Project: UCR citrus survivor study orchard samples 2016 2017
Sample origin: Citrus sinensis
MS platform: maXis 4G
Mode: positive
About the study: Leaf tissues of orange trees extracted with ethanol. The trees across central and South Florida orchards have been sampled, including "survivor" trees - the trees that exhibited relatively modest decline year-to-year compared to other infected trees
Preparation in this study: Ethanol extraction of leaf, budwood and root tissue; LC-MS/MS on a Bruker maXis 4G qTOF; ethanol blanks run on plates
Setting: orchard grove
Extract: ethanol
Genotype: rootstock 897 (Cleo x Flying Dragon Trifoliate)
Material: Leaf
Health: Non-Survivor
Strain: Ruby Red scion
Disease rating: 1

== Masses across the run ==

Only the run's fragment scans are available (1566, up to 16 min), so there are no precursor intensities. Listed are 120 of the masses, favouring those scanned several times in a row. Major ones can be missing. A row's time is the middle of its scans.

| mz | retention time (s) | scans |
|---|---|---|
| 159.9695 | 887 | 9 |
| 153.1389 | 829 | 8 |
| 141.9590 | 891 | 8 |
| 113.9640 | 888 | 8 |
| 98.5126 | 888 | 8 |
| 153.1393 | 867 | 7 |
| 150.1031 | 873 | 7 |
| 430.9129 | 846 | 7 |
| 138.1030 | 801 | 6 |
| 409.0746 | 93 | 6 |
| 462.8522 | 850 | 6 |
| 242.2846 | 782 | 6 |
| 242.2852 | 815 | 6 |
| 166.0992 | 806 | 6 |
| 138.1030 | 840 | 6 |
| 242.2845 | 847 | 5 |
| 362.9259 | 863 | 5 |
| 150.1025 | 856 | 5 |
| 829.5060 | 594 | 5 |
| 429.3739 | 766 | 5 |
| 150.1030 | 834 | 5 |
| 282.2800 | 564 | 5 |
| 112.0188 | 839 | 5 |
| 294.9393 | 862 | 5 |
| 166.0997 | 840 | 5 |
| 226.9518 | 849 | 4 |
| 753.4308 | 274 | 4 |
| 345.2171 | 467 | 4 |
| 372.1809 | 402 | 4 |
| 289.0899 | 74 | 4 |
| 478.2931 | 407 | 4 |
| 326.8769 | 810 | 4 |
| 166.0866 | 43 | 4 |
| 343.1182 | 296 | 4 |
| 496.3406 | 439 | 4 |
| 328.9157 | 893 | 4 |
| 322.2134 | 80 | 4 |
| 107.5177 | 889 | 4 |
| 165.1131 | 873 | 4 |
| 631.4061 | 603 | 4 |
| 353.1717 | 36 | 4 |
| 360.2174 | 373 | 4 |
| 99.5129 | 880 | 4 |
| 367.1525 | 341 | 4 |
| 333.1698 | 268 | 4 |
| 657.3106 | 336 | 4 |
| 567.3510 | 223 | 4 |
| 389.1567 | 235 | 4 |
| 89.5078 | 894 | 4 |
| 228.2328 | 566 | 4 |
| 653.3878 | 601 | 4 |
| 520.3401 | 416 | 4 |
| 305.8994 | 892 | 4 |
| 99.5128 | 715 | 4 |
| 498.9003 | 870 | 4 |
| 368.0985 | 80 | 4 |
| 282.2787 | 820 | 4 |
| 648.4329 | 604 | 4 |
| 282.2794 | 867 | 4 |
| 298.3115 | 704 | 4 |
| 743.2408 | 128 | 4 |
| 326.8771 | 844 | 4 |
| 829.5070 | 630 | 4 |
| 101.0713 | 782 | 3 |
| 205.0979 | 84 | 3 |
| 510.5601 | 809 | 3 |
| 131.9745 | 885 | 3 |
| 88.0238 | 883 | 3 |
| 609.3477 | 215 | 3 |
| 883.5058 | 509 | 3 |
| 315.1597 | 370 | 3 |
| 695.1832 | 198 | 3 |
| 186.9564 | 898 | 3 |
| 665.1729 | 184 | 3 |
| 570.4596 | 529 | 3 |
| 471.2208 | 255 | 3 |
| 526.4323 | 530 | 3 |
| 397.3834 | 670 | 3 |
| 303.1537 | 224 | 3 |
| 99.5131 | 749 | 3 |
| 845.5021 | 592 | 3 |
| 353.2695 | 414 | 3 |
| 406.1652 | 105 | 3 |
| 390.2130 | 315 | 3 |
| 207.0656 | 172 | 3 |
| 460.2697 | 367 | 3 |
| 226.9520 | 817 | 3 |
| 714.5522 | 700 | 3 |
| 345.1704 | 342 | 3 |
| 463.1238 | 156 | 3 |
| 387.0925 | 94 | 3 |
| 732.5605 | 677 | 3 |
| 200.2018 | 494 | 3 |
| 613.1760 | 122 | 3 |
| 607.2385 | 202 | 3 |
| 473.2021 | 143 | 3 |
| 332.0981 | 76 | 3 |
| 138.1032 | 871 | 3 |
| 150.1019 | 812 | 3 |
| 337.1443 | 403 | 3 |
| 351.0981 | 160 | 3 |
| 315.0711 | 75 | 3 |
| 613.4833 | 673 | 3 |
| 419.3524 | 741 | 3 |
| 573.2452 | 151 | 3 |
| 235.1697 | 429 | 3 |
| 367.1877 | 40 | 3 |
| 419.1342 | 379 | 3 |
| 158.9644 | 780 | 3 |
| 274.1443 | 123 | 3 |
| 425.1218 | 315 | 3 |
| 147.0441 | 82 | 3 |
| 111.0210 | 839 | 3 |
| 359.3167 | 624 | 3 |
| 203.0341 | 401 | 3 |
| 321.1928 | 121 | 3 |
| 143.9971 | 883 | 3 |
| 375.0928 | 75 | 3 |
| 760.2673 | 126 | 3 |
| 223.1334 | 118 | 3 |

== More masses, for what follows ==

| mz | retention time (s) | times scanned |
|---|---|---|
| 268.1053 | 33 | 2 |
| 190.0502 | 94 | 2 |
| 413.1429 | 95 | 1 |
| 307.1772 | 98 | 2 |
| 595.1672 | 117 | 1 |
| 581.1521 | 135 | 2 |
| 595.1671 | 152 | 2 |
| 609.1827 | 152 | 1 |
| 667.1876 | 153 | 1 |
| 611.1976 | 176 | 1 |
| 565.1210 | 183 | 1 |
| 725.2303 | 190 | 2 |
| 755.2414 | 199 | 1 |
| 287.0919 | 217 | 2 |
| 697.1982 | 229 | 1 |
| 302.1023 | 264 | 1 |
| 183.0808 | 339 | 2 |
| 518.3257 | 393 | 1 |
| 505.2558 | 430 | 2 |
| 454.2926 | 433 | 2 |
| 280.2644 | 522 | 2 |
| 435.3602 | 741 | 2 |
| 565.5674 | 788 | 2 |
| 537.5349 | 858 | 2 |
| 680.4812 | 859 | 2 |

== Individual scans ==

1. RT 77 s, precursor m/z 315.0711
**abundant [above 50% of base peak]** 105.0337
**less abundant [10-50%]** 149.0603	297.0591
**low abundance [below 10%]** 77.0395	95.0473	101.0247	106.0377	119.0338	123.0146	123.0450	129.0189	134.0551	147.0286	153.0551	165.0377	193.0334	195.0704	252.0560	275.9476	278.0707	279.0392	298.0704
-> [M+H]+ of C13H14O9; best candidate, uncertain: 2-benzoyloxy-3,4,5-trihydroxyhexanedioic acid, O=C(OC(C(=O)O)C(O)C(O)C(O)C(=O)O)c1ccccc1.
Fragment ions:
149.0603: C9H9O2+
147.0286: C5H7O5+
123.0450: C7H7O2+
105.0337: C7H5O+
77.0395: C6H5+
Structure candidates for C13H14O9 [M+H]+, most likely first:
2-benzoyloxy-3,4,5-trihydroxyhexanedioic acid, O=C(OC(C(=O)O)C(O)C(O)C(O)C(=O)O)c1ccccc1: 0.64
something else: 0.36

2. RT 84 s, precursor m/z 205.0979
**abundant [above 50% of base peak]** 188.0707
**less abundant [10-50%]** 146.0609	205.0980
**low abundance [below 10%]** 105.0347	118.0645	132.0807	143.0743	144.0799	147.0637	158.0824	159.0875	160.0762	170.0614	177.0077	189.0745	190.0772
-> Tryptophan, C11H12N2O2, [M+H]+, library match (level 2). SMILES c12ccccc1c(CC(N)C(=O)O)c[nH]2 Could also be O=C(O)CNCc1c[nH]c2ccccc12. Belongs to Indoles and derivatives.
Fragment ions:
205.0980: C11H13N2O2+ (precursor)
188.0707: C11H10NO2+
170.0614: C11H8NO+
146.0609: C9H8NO+
132.0807: C9H10N+
118.0645: C8H8N+

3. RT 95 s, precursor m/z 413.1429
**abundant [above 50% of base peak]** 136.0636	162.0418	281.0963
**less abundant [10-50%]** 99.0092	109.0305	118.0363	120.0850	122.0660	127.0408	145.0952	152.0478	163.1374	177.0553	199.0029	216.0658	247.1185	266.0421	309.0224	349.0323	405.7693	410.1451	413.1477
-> [M+H]+ of C15H20N6O8; probably N6-Threonylcarbamoyladenosine, CC(O)C(NC(=O)Nc1ncnc2c1ncn2C1OC(CO)C(O)C1O)C(=O)O or a near isomer. Class: Purine nucleosides.
Fragment ions:
413.1477: C15H21N6O8+ (precursor)
309.0224: C11H7N3O8+•
266.0421: C10H8N3O6+
216.0658: C12H10NO3+
177.0553: C10H9O3+
162.0418: C6H4N5O+
152.0478: C8H8O3+•
136.0636: C7H8N2O+•
Structure candidates for C15H20N6O8 [M+H]+, most likely first:
N6-Threonylcarbamoyladenosine, CC(O)C(NC(=O)Nc1ncnc2c1ncn2C1OC(CO)C(O)C1O)C(=O)O: 0.43
CC(O)C(NC(=O)Nc1ncnc2c1ncn2C1(CO)OCC(O)C1O)C(=O)O: 0.07
CC(O)C(NC(=O)Nc1ncnc2c1ncn2C1(O)COC(CO)C1O)C(=O)O: 0.04
something else: 0.46

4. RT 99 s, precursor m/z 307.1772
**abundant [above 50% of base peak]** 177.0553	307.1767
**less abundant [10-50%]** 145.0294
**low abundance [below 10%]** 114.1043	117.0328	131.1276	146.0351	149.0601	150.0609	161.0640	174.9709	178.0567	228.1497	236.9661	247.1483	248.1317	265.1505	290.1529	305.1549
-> Likely Feruloyl agmatine, COc1cc(C=CC(=O)NCCCCNC(=N)N)ccc1O (C15H22N4O3, [M+H]+).
Fragment ions:
307.1767: C15H23N4O3+ (precursor)
290.1529: C15H20N3O3+
177.0553: C10H9O3+ feruloyl acylium
145.0294: C9H5O2+
Structure candidates for C15H22N4O3 [M+H]+, most likely first:
Feruloyl agmatine, COc1cc(C=CC(=O)NCCCCNC(=N)N)ccc1O: 0.77
something else: 0.23

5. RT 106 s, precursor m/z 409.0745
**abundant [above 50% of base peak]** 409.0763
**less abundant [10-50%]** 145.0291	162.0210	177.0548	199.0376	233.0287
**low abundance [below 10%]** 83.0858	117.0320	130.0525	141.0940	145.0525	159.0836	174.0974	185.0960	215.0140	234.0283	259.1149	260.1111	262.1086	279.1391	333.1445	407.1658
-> [M+Na]+ of C16H18O11; probably O-Feruloylgalactaric acid, COc1cc(C=CC(=O)OC(C(=O)O)C(O)C(O)C(O)C(=O)O)ccc1O or a near isomer. Class: Organooxygen compounds.
Fragment ions:
409.0763: C16H18NaO11+ (precursor)
199.0376: C10H8NaO3+
185.0960: C13H13O+
177.0548: C10H9O3+
145.0291: C9H5O2+
117.0320: C6H6NaO+
83.0858: C6H11+
Structure candidates for C16H18O11 [M+Na]+, most likely first:
O-Feruloylgalactaric acid, COc1cc(C=CC(=O)OC(C(=O)O)C(O)C(O)C(O)C(=O)O)ccc1O: 0.50
something else: 0.50

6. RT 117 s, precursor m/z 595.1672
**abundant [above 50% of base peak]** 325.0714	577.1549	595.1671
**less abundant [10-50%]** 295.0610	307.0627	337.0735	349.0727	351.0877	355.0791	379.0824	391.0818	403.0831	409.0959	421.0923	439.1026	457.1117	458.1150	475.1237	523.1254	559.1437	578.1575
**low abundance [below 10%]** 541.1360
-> Putatively Vicenin 2 (C27H30O15, [M+H]+): c1(=O)cc(-c2ccc(O)cc2)oc2c(C3OC(CO)C(O)C(O)C3O)c(O)c(C3OC(CO)C(O)C(O)C3O)c(O)c12 The spectrum does not separate it from 5,7-dihydroxy-3-(4-hydroxyphenyl)-6,8-bis[3,4,5-trihydroxy-6-(hydroxymethyl)oxan-2-yl]chromen-4-one (O=c1c(-c2ccc(O)cc2)coc2c(C3OC(CO)C(O)C(O)C3O)c(O)c(C3OC(CO)C(O)C(O)C3O)c(O)c12).
Fragment ions:
595.1671: C27H31O15+ (precursor)
577.1549: C27H29O14+
559.1437: C27H27O13+
541.1360: C27H25O12+
523.1254: C27H23O11+
475.1237: C23H23O11+
457.1117: C23H21O10+
351.0877: C20H15O6+
337.0735: C19H13O6+
325.0714: C18H13O6+
307.0627: C18H11O5+
295.0610: C17H11O5+

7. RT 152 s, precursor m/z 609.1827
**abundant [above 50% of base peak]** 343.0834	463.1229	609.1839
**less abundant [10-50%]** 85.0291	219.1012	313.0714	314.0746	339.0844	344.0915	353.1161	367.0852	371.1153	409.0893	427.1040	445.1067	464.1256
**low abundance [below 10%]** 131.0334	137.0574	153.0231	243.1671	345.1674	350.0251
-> Tentatively 2''-O-rhamnosylscoparin, COc1cc(-c2cc(=O)c3c(O)cc(O)c(C4OC(CO)C(O)C(O)C4OC4OC(C)C(O)C(O)C4O)c3o2)ccc1O or a related isomer (C28H32O15, [M+H]+).
Fragment ions:
609.1839: C28H33O15+ (precursor)
463.1229: C22H23O11+
427.1040: C22H19O9+
371.1153: C20H19O7+
344.0915: C18H16O7+•
343.0834: C18H15O7+
313.0714: C17H13O6+
219.1012: C13H15O3+
131.0334: C5H7O4+
85.0291: C4H5O2+

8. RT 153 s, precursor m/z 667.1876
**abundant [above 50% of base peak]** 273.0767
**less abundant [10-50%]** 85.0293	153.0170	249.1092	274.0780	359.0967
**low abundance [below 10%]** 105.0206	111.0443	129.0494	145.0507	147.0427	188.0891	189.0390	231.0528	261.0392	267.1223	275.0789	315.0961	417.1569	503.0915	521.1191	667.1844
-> Tentatively 6''-O-Malonylnaringin, CC1OC(OC2C(Oc3cc(O)c4c(c3)OC(c3ccc(O)cc3)CC4=O)OC(COC(=O)CC(=O)O)C(O)C2O)C(O)C(O)C1O or a related isomer (C30H34O17, [M+H]+).
Fragment ions:
667.1844: C30H35O17+ (precursor)
521.1191: C20H25O16+
417.1569: C22H25O8+
359.0967: C15H19O10+
273.0767: C15H13O5+
267.1223: C14H19O5+
261.0392: C13H9O6+
189.0390: C7H9O6+
145.0507: C6H9O4+
111.0443: C6H7O2+
85.0293: C4H5O2+

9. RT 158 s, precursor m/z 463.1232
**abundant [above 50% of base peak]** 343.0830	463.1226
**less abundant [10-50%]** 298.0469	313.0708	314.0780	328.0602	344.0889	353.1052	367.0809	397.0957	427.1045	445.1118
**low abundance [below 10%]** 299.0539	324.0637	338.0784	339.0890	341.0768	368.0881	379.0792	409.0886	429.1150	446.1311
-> Formula C22H22O11, ion [M+H]+. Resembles Isoscoparin (COc1cc(-c2cc(=O)c3c(O)c(C4OC(CO)C(O)C(O)C4O)c(O)cc3o2)ccc1O) but not peak for peak; possibly an isomer.
Fragment ions:
463.1226: C22H23O11+ (precursor)
445.1118: C22H21O10+
427.1045: C22H19O9+
397.0957: C21H17O8+
367.0809: C20H15O7+
353.1052: C20H17O6+
343.0830: C18H15O7+
339.0890: C19H15O6+
328.0602: C17H12O7+•
314.0780: C17H14O6+•
313.0708: C17H13O6+
298.0469: C16H10O6+•

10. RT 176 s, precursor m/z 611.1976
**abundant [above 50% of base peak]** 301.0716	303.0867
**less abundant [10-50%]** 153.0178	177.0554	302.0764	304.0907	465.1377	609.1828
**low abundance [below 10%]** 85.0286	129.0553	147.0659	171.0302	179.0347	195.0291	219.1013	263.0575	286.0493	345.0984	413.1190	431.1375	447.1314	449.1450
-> [M+H]+ of C28H34O15. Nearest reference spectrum Hesperidin, OC1C(Oc2cc(O)c3c(c2)OC(c2ccc(OC)c(O)c2)CC3=O)OC(COC2OC(C)C(O)C(O)C2O)C(O)C1O; the fit is partial, so an isomer is as likely. Ambiguous: Neohesperidin (COc1ccc(C2CC(=O)c3c(O)cc(OC4OC(CO)C(O)C(O)C4OC4OC(C)C(O)C(O)C4O)cc3O2)cc1O) fits too.
Fragment ions:
449.1450: C22H25O10+
431.1375: C22H23O9+
345.0984: C18H17O7+
303.0867: C16H15O6+
301.0716: C16H13O6+
263.0575: C13H11O6+
195.0291: C9H7O5+
179.0347: C9H7O4+
177.0554: C10H9O3+
171.0302: C7H7O5+
153.0178: C7H5O4+
129.0553: C6H9O3+
85.0286: C4H5O2+

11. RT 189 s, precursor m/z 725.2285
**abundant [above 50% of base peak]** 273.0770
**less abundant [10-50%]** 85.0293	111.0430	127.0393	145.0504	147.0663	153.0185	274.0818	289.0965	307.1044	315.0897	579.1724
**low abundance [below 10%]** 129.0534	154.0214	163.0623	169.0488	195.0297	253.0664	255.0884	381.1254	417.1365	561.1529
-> Tentative: Melitidin (C33H40O18, [M+H]+), C1(OC2OC(C)C(O)C(O)C2O)C(Oc2cc(O)c3c(c2)OC(c2ccc(O)cc2)CC3=O)OC(COC(=O)CC(C)(O)CC(=O)O)C(O)C1O, or a close isomer. (Phenylpropanoids and polyketides > Flavonoids).
Fragment ions:
579.1724: C27H31O14+
307.1044: C12H19O9+
273.0770: C15H13O5+
255.0884: C12H15O6+
195.0297: C9H7O5+
153.0185: C7H5O4+
147.0663: C6H11O4+
145.0504: C6H9O4+
127.0393: C6H7O3+
85.0293: C4H5O2+

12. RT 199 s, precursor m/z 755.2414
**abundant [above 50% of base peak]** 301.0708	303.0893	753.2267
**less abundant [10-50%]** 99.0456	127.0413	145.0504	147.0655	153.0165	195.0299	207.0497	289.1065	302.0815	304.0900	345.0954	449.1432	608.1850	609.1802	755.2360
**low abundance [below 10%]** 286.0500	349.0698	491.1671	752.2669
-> Tentatively Brutieridin, COc1ccc(C2CC(=O)c3c(O)cc(OC4OC(COC(=O)CC(C)(O)CC(=O)O)C(O)C(O)C4OC4OC(C)C(O)C(O)C4O)cc3O2)cc1O or a related isomer (C34H42O19, [M+H]+).
Fragment ions:
755.2360: C34H43O19+ (precursor)
609.1802: C28H33O15+
449.1432: C22H25O10+
349.0698: C20H13O6+
303.0893: C16H15O6+
302.0815: C16H14O6+•
301.0708: C16H13O6+
289.1065: C16H17O5+
207.0497: C7H11O7+
195.0299: C9H7O5+
147.0655: C6H11O4+
145.0504: C6H9O4+
Structure candidates for C34H42O19 [M+H]+, most likely first:
Brutieridin, COc1ccc(C2CC(=O)c3c(O)cc(OC4OC(COC(=O)CC(C)(O)CC(=O)O)C(O)C(O)C4OC4OC(C)C(O)C(O)C4O)cc3O2)cc1O: 0.08
COc1cc(C2CC(=O)c3c(O)cc(OC4OC(COC(=O)CC(C)(O)CC(=O)O)C(O)C(O)C4OC4OC(C)C(O)C(O)C4O)cc3O2)ccc1O: 0.08
something else: 0.84

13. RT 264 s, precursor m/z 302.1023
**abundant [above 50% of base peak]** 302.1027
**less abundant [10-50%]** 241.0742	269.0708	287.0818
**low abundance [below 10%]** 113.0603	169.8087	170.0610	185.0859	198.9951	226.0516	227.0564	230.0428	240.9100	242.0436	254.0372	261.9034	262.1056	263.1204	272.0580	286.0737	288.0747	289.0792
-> Tentatively 1,5-dihydroxy-2,3-dimethoxy-10-methyl-9-acridone, COc1cc2c(c(O)c1OC)c(=O)c1cccc(O)c1n2C or a related isomer (C16H15NO5, [M+H]+). Class: Quinolines and derivatives.
Fragment ions:
302.1027: C16H16NO5+ (precursor)
287.0818: C15H13NO5+•
286.0737: C15H12NO5+
272.0580: C14H10NO5+
269.0708: C15H11NO4+•
241.0742: C14H11NO3+•
226.0516: C13H8NO3+
170.0610: C11H8NO+
113.0603: C6H9O2+

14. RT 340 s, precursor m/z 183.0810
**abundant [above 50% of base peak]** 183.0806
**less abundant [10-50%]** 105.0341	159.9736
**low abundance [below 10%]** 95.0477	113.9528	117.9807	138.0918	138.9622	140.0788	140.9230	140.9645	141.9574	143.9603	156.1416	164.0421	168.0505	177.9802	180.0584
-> Likely Benzophenone, O=C(c1ccccc1)c1ccccc1 (C13H10O, [M+H]+). Class: Benzene and substituted derivatives.
Fragment ions:
183.0806: C13H11O+ (precursor)
105.0341: C7H5O+ benzoyl
Structure candidates for C13H10O [M+H]+, most likely first:
Benzophenone, O=C(c1ccccc1)c1ccccc1: 0.89
something else: 0.11

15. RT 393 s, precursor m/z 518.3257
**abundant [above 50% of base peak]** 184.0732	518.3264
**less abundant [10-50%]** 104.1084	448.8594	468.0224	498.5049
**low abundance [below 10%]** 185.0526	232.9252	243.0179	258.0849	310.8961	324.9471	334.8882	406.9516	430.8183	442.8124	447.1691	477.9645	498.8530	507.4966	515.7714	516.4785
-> Fragments are those of a lysophosphatidylcholine. Mass fits LPC 18:3, C26H48NO7P, as [M+H]+. Double-bond position and branching are not determined.
Fragment ions:
518.3264: C26H49NO7P+ (precursor)
184.0732: C5H15NO4P+
104.1084: C5H14NO+

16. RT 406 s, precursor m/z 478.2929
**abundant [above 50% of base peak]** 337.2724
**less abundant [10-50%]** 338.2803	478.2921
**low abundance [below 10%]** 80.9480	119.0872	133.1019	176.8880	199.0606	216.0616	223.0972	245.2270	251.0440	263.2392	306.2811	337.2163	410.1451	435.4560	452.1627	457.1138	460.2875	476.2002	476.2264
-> Lipid: LPE 18:2 (C23H44NO7P, [M+H]+).
Fragment ions:
478.2921: C23H45NO7P+ (precursor)
223.0972: C12H15O4+

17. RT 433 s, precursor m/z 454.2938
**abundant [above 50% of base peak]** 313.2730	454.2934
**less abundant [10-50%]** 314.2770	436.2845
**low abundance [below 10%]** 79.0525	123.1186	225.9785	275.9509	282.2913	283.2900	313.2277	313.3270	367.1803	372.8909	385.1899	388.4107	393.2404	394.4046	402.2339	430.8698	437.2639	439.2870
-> LPE 16:0, C21H44NO7P, [M+H]+; lysophosphatidylethanolamine by its class-specific fragments.
Fragment ions:
454.2934: C21H45NO7P+ (precursor)
436.2845: C21H43NO6P+
393.2404: C19H38O6P+
313.2730: C19H37O3+

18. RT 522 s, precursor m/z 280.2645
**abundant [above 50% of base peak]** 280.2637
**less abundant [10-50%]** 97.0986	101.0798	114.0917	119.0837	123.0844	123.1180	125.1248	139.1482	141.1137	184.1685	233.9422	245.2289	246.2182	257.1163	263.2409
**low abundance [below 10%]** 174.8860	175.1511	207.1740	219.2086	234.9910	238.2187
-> Tentatively the lipid FA 18:2 amide (C18H33NO, [M+H]+).

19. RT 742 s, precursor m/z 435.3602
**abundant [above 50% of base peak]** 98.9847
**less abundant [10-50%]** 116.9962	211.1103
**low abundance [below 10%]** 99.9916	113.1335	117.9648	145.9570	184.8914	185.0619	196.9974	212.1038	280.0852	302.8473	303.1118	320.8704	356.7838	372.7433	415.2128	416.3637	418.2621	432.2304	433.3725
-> [M+H]+ of C24H51O4P; best candidate, uncertain: Tris(2-ethylhexyl)phosphate, CCCCC(CC)COP(=O)(OCC(CC)CCCC)OCC(CC)CCCC. Class: Organic phosphoric acids and derivatives.
Fragment ions:
211.1103: C8H20O4P+
113.1335: C8H17+
98.9847: H4O4P+
Structure candidates for C24H51O4P [M+H]+, most likely first:
Tris(2-ethylhexyl)phosphate, CCCCC(CC)COP(=O)(OCC(CC)CCCC)OCC(CC)CCCC: 0.57
trioctyl phosphate, CCCCCCCCOP(=O)(OCCCCCCCC)OCCCCCCCC: 0.04
something else: 0.39

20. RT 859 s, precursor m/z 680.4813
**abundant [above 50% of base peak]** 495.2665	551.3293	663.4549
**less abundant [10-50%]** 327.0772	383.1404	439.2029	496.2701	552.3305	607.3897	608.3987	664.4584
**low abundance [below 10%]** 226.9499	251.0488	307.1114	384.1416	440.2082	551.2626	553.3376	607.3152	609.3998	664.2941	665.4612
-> Likely Tris(2,4-di-tert-butylphenyl)phosphate, CC(C)(C)c1ccc(OP(=O)(Oc2ccc(C(C)(C)C)cc2C(C)(C)C)Oc2ccc(C(C)(C)C)cc2C(C)(C)C)c(C(C)(C)C)c1 (C42H63O4P, [M+NH4]+). Class: Organic phosphoric acids and derivatives.
Fragment ions:
663.4549: C42H64O4P+
608.3987: C38H57O4P+•
607.3897: C38H56O4P+
551.3293: C34H48O4P+
495.2665: C30H40O4P+
439.2029: C26H32O4P+
383.1404: C22H24O4P+
327.0772: C18H16O4P+
Structure candidates for C42H63O4P [M+NH4]+, most likely first:
Tris(2,4-di-tert-butylphenyl)phosphate, CC(C)(C)c1ccc(OP(=O)(Oc2ccc(C(C)(C)C)cc2C(C)(C)C)Oc2ccc(C(C)(C)C)cc2C(C)(C)C)c(C(C)(C)C)c1: 0.81
something else: 0.19

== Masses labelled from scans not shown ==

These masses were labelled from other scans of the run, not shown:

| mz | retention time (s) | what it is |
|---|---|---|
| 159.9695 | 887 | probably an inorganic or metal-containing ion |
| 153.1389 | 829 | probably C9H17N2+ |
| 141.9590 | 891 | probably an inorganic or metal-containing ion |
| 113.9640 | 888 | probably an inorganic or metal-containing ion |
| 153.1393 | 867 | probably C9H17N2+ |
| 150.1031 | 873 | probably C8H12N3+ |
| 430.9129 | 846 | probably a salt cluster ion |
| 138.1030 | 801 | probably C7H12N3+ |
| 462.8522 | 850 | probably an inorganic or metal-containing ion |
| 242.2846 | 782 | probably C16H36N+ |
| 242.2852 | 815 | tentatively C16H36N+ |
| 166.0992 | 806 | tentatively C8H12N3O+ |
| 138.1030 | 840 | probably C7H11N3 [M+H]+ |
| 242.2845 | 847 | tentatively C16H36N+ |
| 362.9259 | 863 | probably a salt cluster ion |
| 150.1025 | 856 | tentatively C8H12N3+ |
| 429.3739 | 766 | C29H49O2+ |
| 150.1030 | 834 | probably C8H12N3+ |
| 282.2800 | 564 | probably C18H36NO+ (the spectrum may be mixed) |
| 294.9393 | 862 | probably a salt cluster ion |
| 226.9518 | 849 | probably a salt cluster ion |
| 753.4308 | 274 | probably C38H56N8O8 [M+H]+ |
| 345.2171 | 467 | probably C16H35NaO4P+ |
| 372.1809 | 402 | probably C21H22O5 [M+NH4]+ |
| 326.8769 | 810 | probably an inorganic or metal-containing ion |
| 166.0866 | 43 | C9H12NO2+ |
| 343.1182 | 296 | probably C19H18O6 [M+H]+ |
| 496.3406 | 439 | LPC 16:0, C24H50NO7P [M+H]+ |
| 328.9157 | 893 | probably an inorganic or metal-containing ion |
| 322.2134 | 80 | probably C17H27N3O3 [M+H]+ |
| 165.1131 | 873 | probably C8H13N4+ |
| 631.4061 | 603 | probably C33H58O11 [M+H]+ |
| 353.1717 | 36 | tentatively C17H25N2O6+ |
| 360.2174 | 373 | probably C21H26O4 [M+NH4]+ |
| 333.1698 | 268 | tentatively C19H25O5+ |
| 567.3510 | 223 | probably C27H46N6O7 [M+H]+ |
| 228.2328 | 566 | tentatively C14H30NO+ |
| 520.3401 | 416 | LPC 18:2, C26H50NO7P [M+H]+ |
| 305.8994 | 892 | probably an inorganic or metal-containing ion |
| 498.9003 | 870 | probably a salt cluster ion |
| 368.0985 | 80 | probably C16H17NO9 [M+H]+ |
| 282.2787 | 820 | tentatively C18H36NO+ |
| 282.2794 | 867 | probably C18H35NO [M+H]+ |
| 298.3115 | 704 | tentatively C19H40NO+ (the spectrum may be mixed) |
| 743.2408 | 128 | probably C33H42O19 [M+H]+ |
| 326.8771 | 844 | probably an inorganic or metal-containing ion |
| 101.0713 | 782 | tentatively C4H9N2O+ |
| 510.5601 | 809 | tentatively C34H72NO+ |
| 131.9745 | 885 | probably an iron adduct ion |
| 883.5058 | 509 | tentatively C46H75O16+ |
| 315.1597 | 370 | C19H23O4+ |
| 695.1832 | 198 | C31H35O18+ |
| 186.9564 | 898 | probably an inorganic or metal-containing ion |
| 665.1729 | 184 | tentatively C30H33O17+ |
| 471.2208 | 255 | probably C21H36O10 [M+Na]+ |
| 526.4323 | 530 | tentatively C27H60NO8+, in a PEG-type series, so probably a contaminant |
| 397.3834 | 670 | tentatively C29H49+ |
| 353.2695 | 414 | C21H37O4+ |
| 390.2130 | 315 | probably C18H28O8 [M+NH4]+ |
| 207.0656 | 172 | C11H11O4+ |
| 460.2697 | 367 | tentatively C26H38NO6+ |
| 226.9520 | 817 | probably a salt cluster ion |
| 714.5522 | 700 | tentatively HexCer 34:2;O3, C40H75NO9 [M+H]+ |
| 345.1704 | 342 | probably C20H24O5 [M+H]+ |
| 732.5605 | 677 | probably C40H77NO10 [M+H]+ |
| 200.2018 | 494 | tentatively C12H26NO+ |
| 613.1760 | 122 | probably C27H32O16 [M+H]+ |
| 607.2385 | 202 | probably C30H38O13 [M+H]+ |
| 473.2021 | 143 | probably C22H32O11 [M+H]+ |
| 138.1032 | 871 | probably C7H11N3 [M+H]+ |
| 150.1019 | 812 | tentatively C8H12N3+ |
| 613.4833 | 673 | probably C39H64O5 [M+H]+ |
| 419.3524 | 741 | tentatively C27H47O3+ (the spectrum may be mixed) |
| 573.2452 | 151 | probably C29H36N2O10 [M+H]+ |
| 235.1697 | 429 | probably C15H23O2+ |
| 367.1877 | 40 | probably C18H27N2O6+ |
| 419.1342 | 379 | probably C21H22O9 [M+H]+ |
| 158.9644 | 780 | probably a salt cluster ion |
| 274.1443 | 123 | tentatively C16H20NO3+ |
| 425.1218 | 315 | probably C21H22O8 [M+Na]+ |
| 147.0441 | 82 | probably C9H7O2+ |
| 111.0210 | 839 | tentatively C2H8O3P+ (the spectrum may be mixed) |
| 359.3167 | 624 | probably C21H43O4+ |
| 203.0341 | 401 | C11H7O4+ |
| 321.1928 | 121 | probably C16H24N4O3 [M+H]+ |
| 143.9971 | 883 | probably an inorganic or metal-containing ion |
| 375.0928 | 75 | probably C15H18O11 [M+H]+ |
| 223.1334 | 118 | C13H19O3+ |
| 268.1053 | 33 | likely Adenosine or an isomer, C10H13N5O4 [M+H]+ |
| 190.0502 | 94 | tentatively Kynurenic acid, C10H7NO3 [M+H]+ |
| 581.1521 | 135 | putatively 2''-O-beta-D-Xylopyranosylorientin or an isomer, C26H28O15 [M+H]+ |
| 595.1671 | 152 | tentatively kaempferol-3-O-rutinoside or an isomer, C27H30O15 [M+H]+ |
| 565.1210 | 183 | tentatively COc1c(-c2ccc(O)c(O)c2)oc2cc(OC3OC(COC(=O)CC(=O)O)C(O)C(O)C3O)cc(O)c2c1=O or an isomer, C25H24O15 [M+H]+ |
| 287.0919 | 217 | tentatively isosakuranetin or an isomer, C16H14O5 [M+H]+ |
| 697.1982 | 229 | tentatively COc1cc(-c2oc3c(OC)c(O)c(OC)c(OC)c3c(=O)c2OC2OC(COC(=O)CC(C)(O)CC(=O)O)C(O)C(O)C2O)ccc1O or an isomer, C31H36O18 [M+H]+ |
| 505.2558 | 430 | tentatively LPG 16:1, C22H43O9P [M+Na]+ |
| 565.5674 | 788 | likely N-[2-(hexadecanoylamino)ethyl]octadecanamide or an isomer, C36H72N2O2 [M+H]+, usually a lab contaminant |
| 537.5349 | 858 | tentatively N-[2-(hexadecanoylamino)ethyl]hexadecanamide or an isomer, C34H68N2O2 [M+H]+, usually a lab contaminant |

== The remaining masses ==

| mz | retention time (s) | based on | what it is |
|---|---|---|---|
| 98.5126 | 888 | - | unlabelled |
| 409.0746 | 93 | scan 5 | likely O-Feruloylgalactaric acid or an isomer, C16H18O11 [M+Na]+ |
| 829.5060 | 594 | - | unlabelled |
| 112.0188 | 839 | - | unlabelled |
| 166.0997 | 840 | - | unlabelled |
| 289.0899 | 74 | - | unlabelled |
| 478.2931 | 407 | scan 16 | LPE 18:2, C23H44NO7P [M+H]+ |
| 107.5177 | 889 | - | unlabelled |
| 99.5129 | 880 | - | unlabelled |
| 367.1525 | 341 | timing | probably [M+Na]+ of the molecule that gives 345.1704 (C20H24O5) |
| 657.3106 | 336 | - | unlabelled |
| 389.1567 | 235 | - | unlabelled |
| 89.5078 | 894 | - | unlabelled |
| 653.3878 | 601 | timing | probably [M+Na]+ of the molecule that gives 631.4061 (C33H58O11) |
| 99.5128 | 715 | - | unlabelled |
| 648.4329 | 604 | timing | probably [M+NH4]+ of the molecule that gives 631.4061 (C33H58O11) |
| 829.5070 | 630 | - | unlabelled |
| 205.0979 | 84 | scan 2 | putatively Tryptophan or an isomer, C11H12N2O2 [M+H]+ |
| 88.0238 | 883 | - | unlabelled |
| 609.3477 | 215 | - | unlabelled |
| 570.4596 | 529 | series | likely an ethoxylated polymer, one of a series 44.026 Da apart in neutral mass |
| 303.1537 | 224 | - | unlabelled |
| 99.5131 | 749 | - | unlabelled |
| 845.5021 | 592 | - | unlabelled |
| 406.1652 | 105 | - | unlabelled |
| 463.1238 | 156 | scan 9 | tentatively Isoscoparin or an isomer, C22H22O11 [M+H]+ |
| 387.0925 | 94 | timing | probably [M+H]+ of the molecule that gives 409.0746 (likely O-Feruloylgalactaric acid or an isomer) |
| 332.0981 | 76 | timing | probably [M+NH4]+ of the molecule that gives 315.0711 (C13H14O9) |
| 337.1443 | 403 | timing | probably [M+H-H2O]+ of the molecule that gives 372.1809 (C21H22O5) |
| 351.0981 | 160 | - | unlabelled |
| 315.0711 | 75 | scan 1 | tentatively 2-benzoyloxy-3,4,5-trihydroxyhexanedioic acid, C13H14O9 [M+H]+ |
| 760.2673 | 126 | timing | probably [M+NH4]+ of the molecule that gives 743.2408 (C33H42O19) |
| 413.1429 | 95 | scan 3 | likely N6-Threonylcarbamoyladenosine or an isomer, C15H20N6O8 [M+H]+ |
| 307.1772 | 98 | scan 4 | likely Feruloyl agmatine, C15H22N4O3 [M+H]+ |
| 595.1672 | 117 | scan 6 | putatively Vicenin 2 or an isomer, C27H30O15 [M+H]+ |
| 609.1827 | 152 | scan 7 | tentatively 2''-O-rhamnosylscoparin or an isomer, C28H32O15 [M+H]+ |
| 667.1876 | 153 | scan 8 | tentatively 6''-O-Malonylnaringin or an isomer, C30H34O17 [M+H]+ |
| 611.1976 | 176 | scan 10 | tentatively Hesperidin or an isomer, C28H34O15 [M+H]+ |
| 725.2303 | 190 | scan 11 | tentatively Melitidin or an isomer, C33H40O18 [M+H]+ |
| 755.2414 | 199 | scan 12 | tentatively Brutieridin or an isomer, C34H42O19 [M+H]+ |
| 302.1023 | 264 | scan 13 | tentatively 1,5-dihydroxy-2,3-dimethoxy-10-methyl-9-acridone or an isomer, C16H15NO5 [M+H]+ |
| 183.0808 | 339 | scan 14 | likely Benzophenone, C13H10O [M+H]+, usually a lab contaminant |
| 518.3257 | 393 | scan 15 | LPC 18:3, C26H48NO7P [M+H]+ |
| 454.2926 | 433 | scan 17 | LPE 16:0, C21H44NO7P [M+H]+ |
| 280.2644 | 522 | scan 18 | tentatively FA 18:2 amide, C18H33NO [M+H]+ |
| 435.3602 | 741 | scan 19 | tentatively Tris(2-ethylhexyl)phosphate, C24H51O4P [M+H]+, usually a lab contaminant |
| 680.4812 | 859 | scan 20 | likely Tris(2,4-di-tert-butylphenyl)phosphate, C42H63O4P [M+NH4]+, usually a lab contaminant |

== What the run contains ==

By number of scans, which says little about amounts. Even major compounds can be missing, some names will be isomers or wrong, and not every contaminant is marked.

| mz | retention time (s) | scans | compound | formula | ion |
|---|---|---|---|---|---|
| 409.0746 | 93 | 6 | likely O-Feruloylgalactaric acid or an isomer | C16H18O11 | [M+Na]+ |
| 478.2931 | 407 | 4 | LPE 18:2 | C23H44NO7P | [M+H]+ |
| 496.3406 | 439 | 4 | LPC 16:0 | C24H50NO7P | [M+H]+ |
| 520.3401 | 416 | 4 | LPC 18:2 | C26H50NO7P | [M+H]+ |
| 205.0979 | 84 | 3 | putatively Tryptophan or an isomer | C11H12N2O2 | [M+H]+ |
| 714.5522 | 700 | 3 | tentatively HexCer 34:2;O3 | C40H75NO9 | [M+H]+ |
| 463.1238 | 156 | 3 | tentatively Isoscoparin or an isomer | C22H22O11 | [M+H]+ |
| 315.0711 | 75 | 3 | tentatively 2-benzoyloxy-3,4,5-trihydroxyhexanedioic acid | C13H14O9 | [M+H]+ |
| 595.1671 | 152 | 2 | tentatively kaempferol-3-O-rutinoside or an isomer | C27H30O15 | [M+H]+ |
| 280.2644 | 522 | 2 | tentatively FA 18:2 amide | C18H33NO | [M+H]+ |
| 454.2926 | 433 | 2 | LPE 16:0 | C21H44NO7P | [M+H]+ |
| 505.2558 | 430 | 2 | tentatively LPG 16:1 | C22H43O9P | [M+Na]+ |
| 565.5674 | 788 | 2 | likely N-[2-(hexadecanoylamino)ethyl]octadecanamide or an isomer, usually a lab contaminant | C36H72N2O2 | [M+H]+ |
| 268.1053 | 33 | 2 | likely Adenosine or an isomer | C10H13N5O4 | [M+H]+ |
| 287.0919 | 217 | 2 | tentatively isosakuranetin or an isomer | C16H14O5 | [M+H]+ |
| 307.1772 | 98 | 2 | likely Feruloyl agmatine | C15H22N4O3 | [M+H]+ |
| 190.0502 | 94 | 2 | tentatively Kynurenic acid | C10H7NO3 | [M+H]+ |
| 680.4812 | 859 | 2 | likely Tris(2,4-di-tert-butylphenyl)phosphate, usually a lab contaminant | C42H63O4P | [M+NH4]+ |
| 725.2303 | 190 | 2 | tentatively Melitidin or an isomer | C33H40O18 | [M+H]+ |
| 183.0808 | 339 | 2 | likely Benzophenone, usually a lab contaminant | C13H10O | [M+H]+ |
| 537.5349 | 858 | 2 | tentatively N-[2-(hexadecanoylamino)ethyl]hexadecanamide or an isomer, usually a lab contaminant | C34H68N2O2 | [M+H]+ |
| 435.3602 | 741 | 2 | tentatively Tris(2-ethylhexyl)phosphate, usually a lab contaminant | C24H51O4P | [M+H]+ |
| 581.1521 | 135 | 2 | putatively 2''-O-beta-D-Xylopyranosylorientin or an isomer | C26H28O15 | [M+H]+ |
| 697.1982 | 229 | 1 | tentatively COc1cc(-c2oc3c(OC)c(O)c(OC)c(OC)c3c(=O)c2OC2OC(COC(=O)CC(C)(O)CC(=O)O)C(O)C(O)C2O)ccc1O or an isomer | C31H36O18 | [M+H]+ |
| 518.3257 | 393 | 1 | LPC 18:3 | C26H48NO7P | [M+H]+ |
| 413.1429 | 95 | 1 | likely N6-Threonylcarbamoyladenosine or an isomer | C15H20N6O8 | [M+H]+ |
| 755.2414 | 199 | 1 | tentatively Brutieridin or an isomer | C34H42O19 | [M+H]+ |
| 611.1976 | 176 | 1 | tentatively Hesperidin or an isomer | C28H34O15 | [M+H]+ |
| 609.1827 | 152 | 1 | tentatively 2''-O-rhamnosylscoparin or an isomer | C28H32O15 | [M+H]+ |
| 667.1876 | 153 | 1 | tentatively 6''-O-Malonylnaringin or an isomer | C30H34O17 | [M+H]+ |
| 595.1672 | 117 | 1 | putatively Vicenin 2 or an isomer | C27H30O15 | [M+H]+ |
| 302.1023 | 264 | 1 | tentatively 1,5-dihydroxy-2,3-dimethoxy-10-methyl-9-acridone or an isomer | C16H15NO5 | [M+H]+ |
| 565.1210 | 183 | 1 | tentatively COc1c(-c2ccc(O)c(O)c2)oc2cc(OC3OC(COC(=O)CC(=O)O)C(O)C(O)C3O)cc(O)c2c1=O or an isomer | C25H24O15 | [M+H]+ |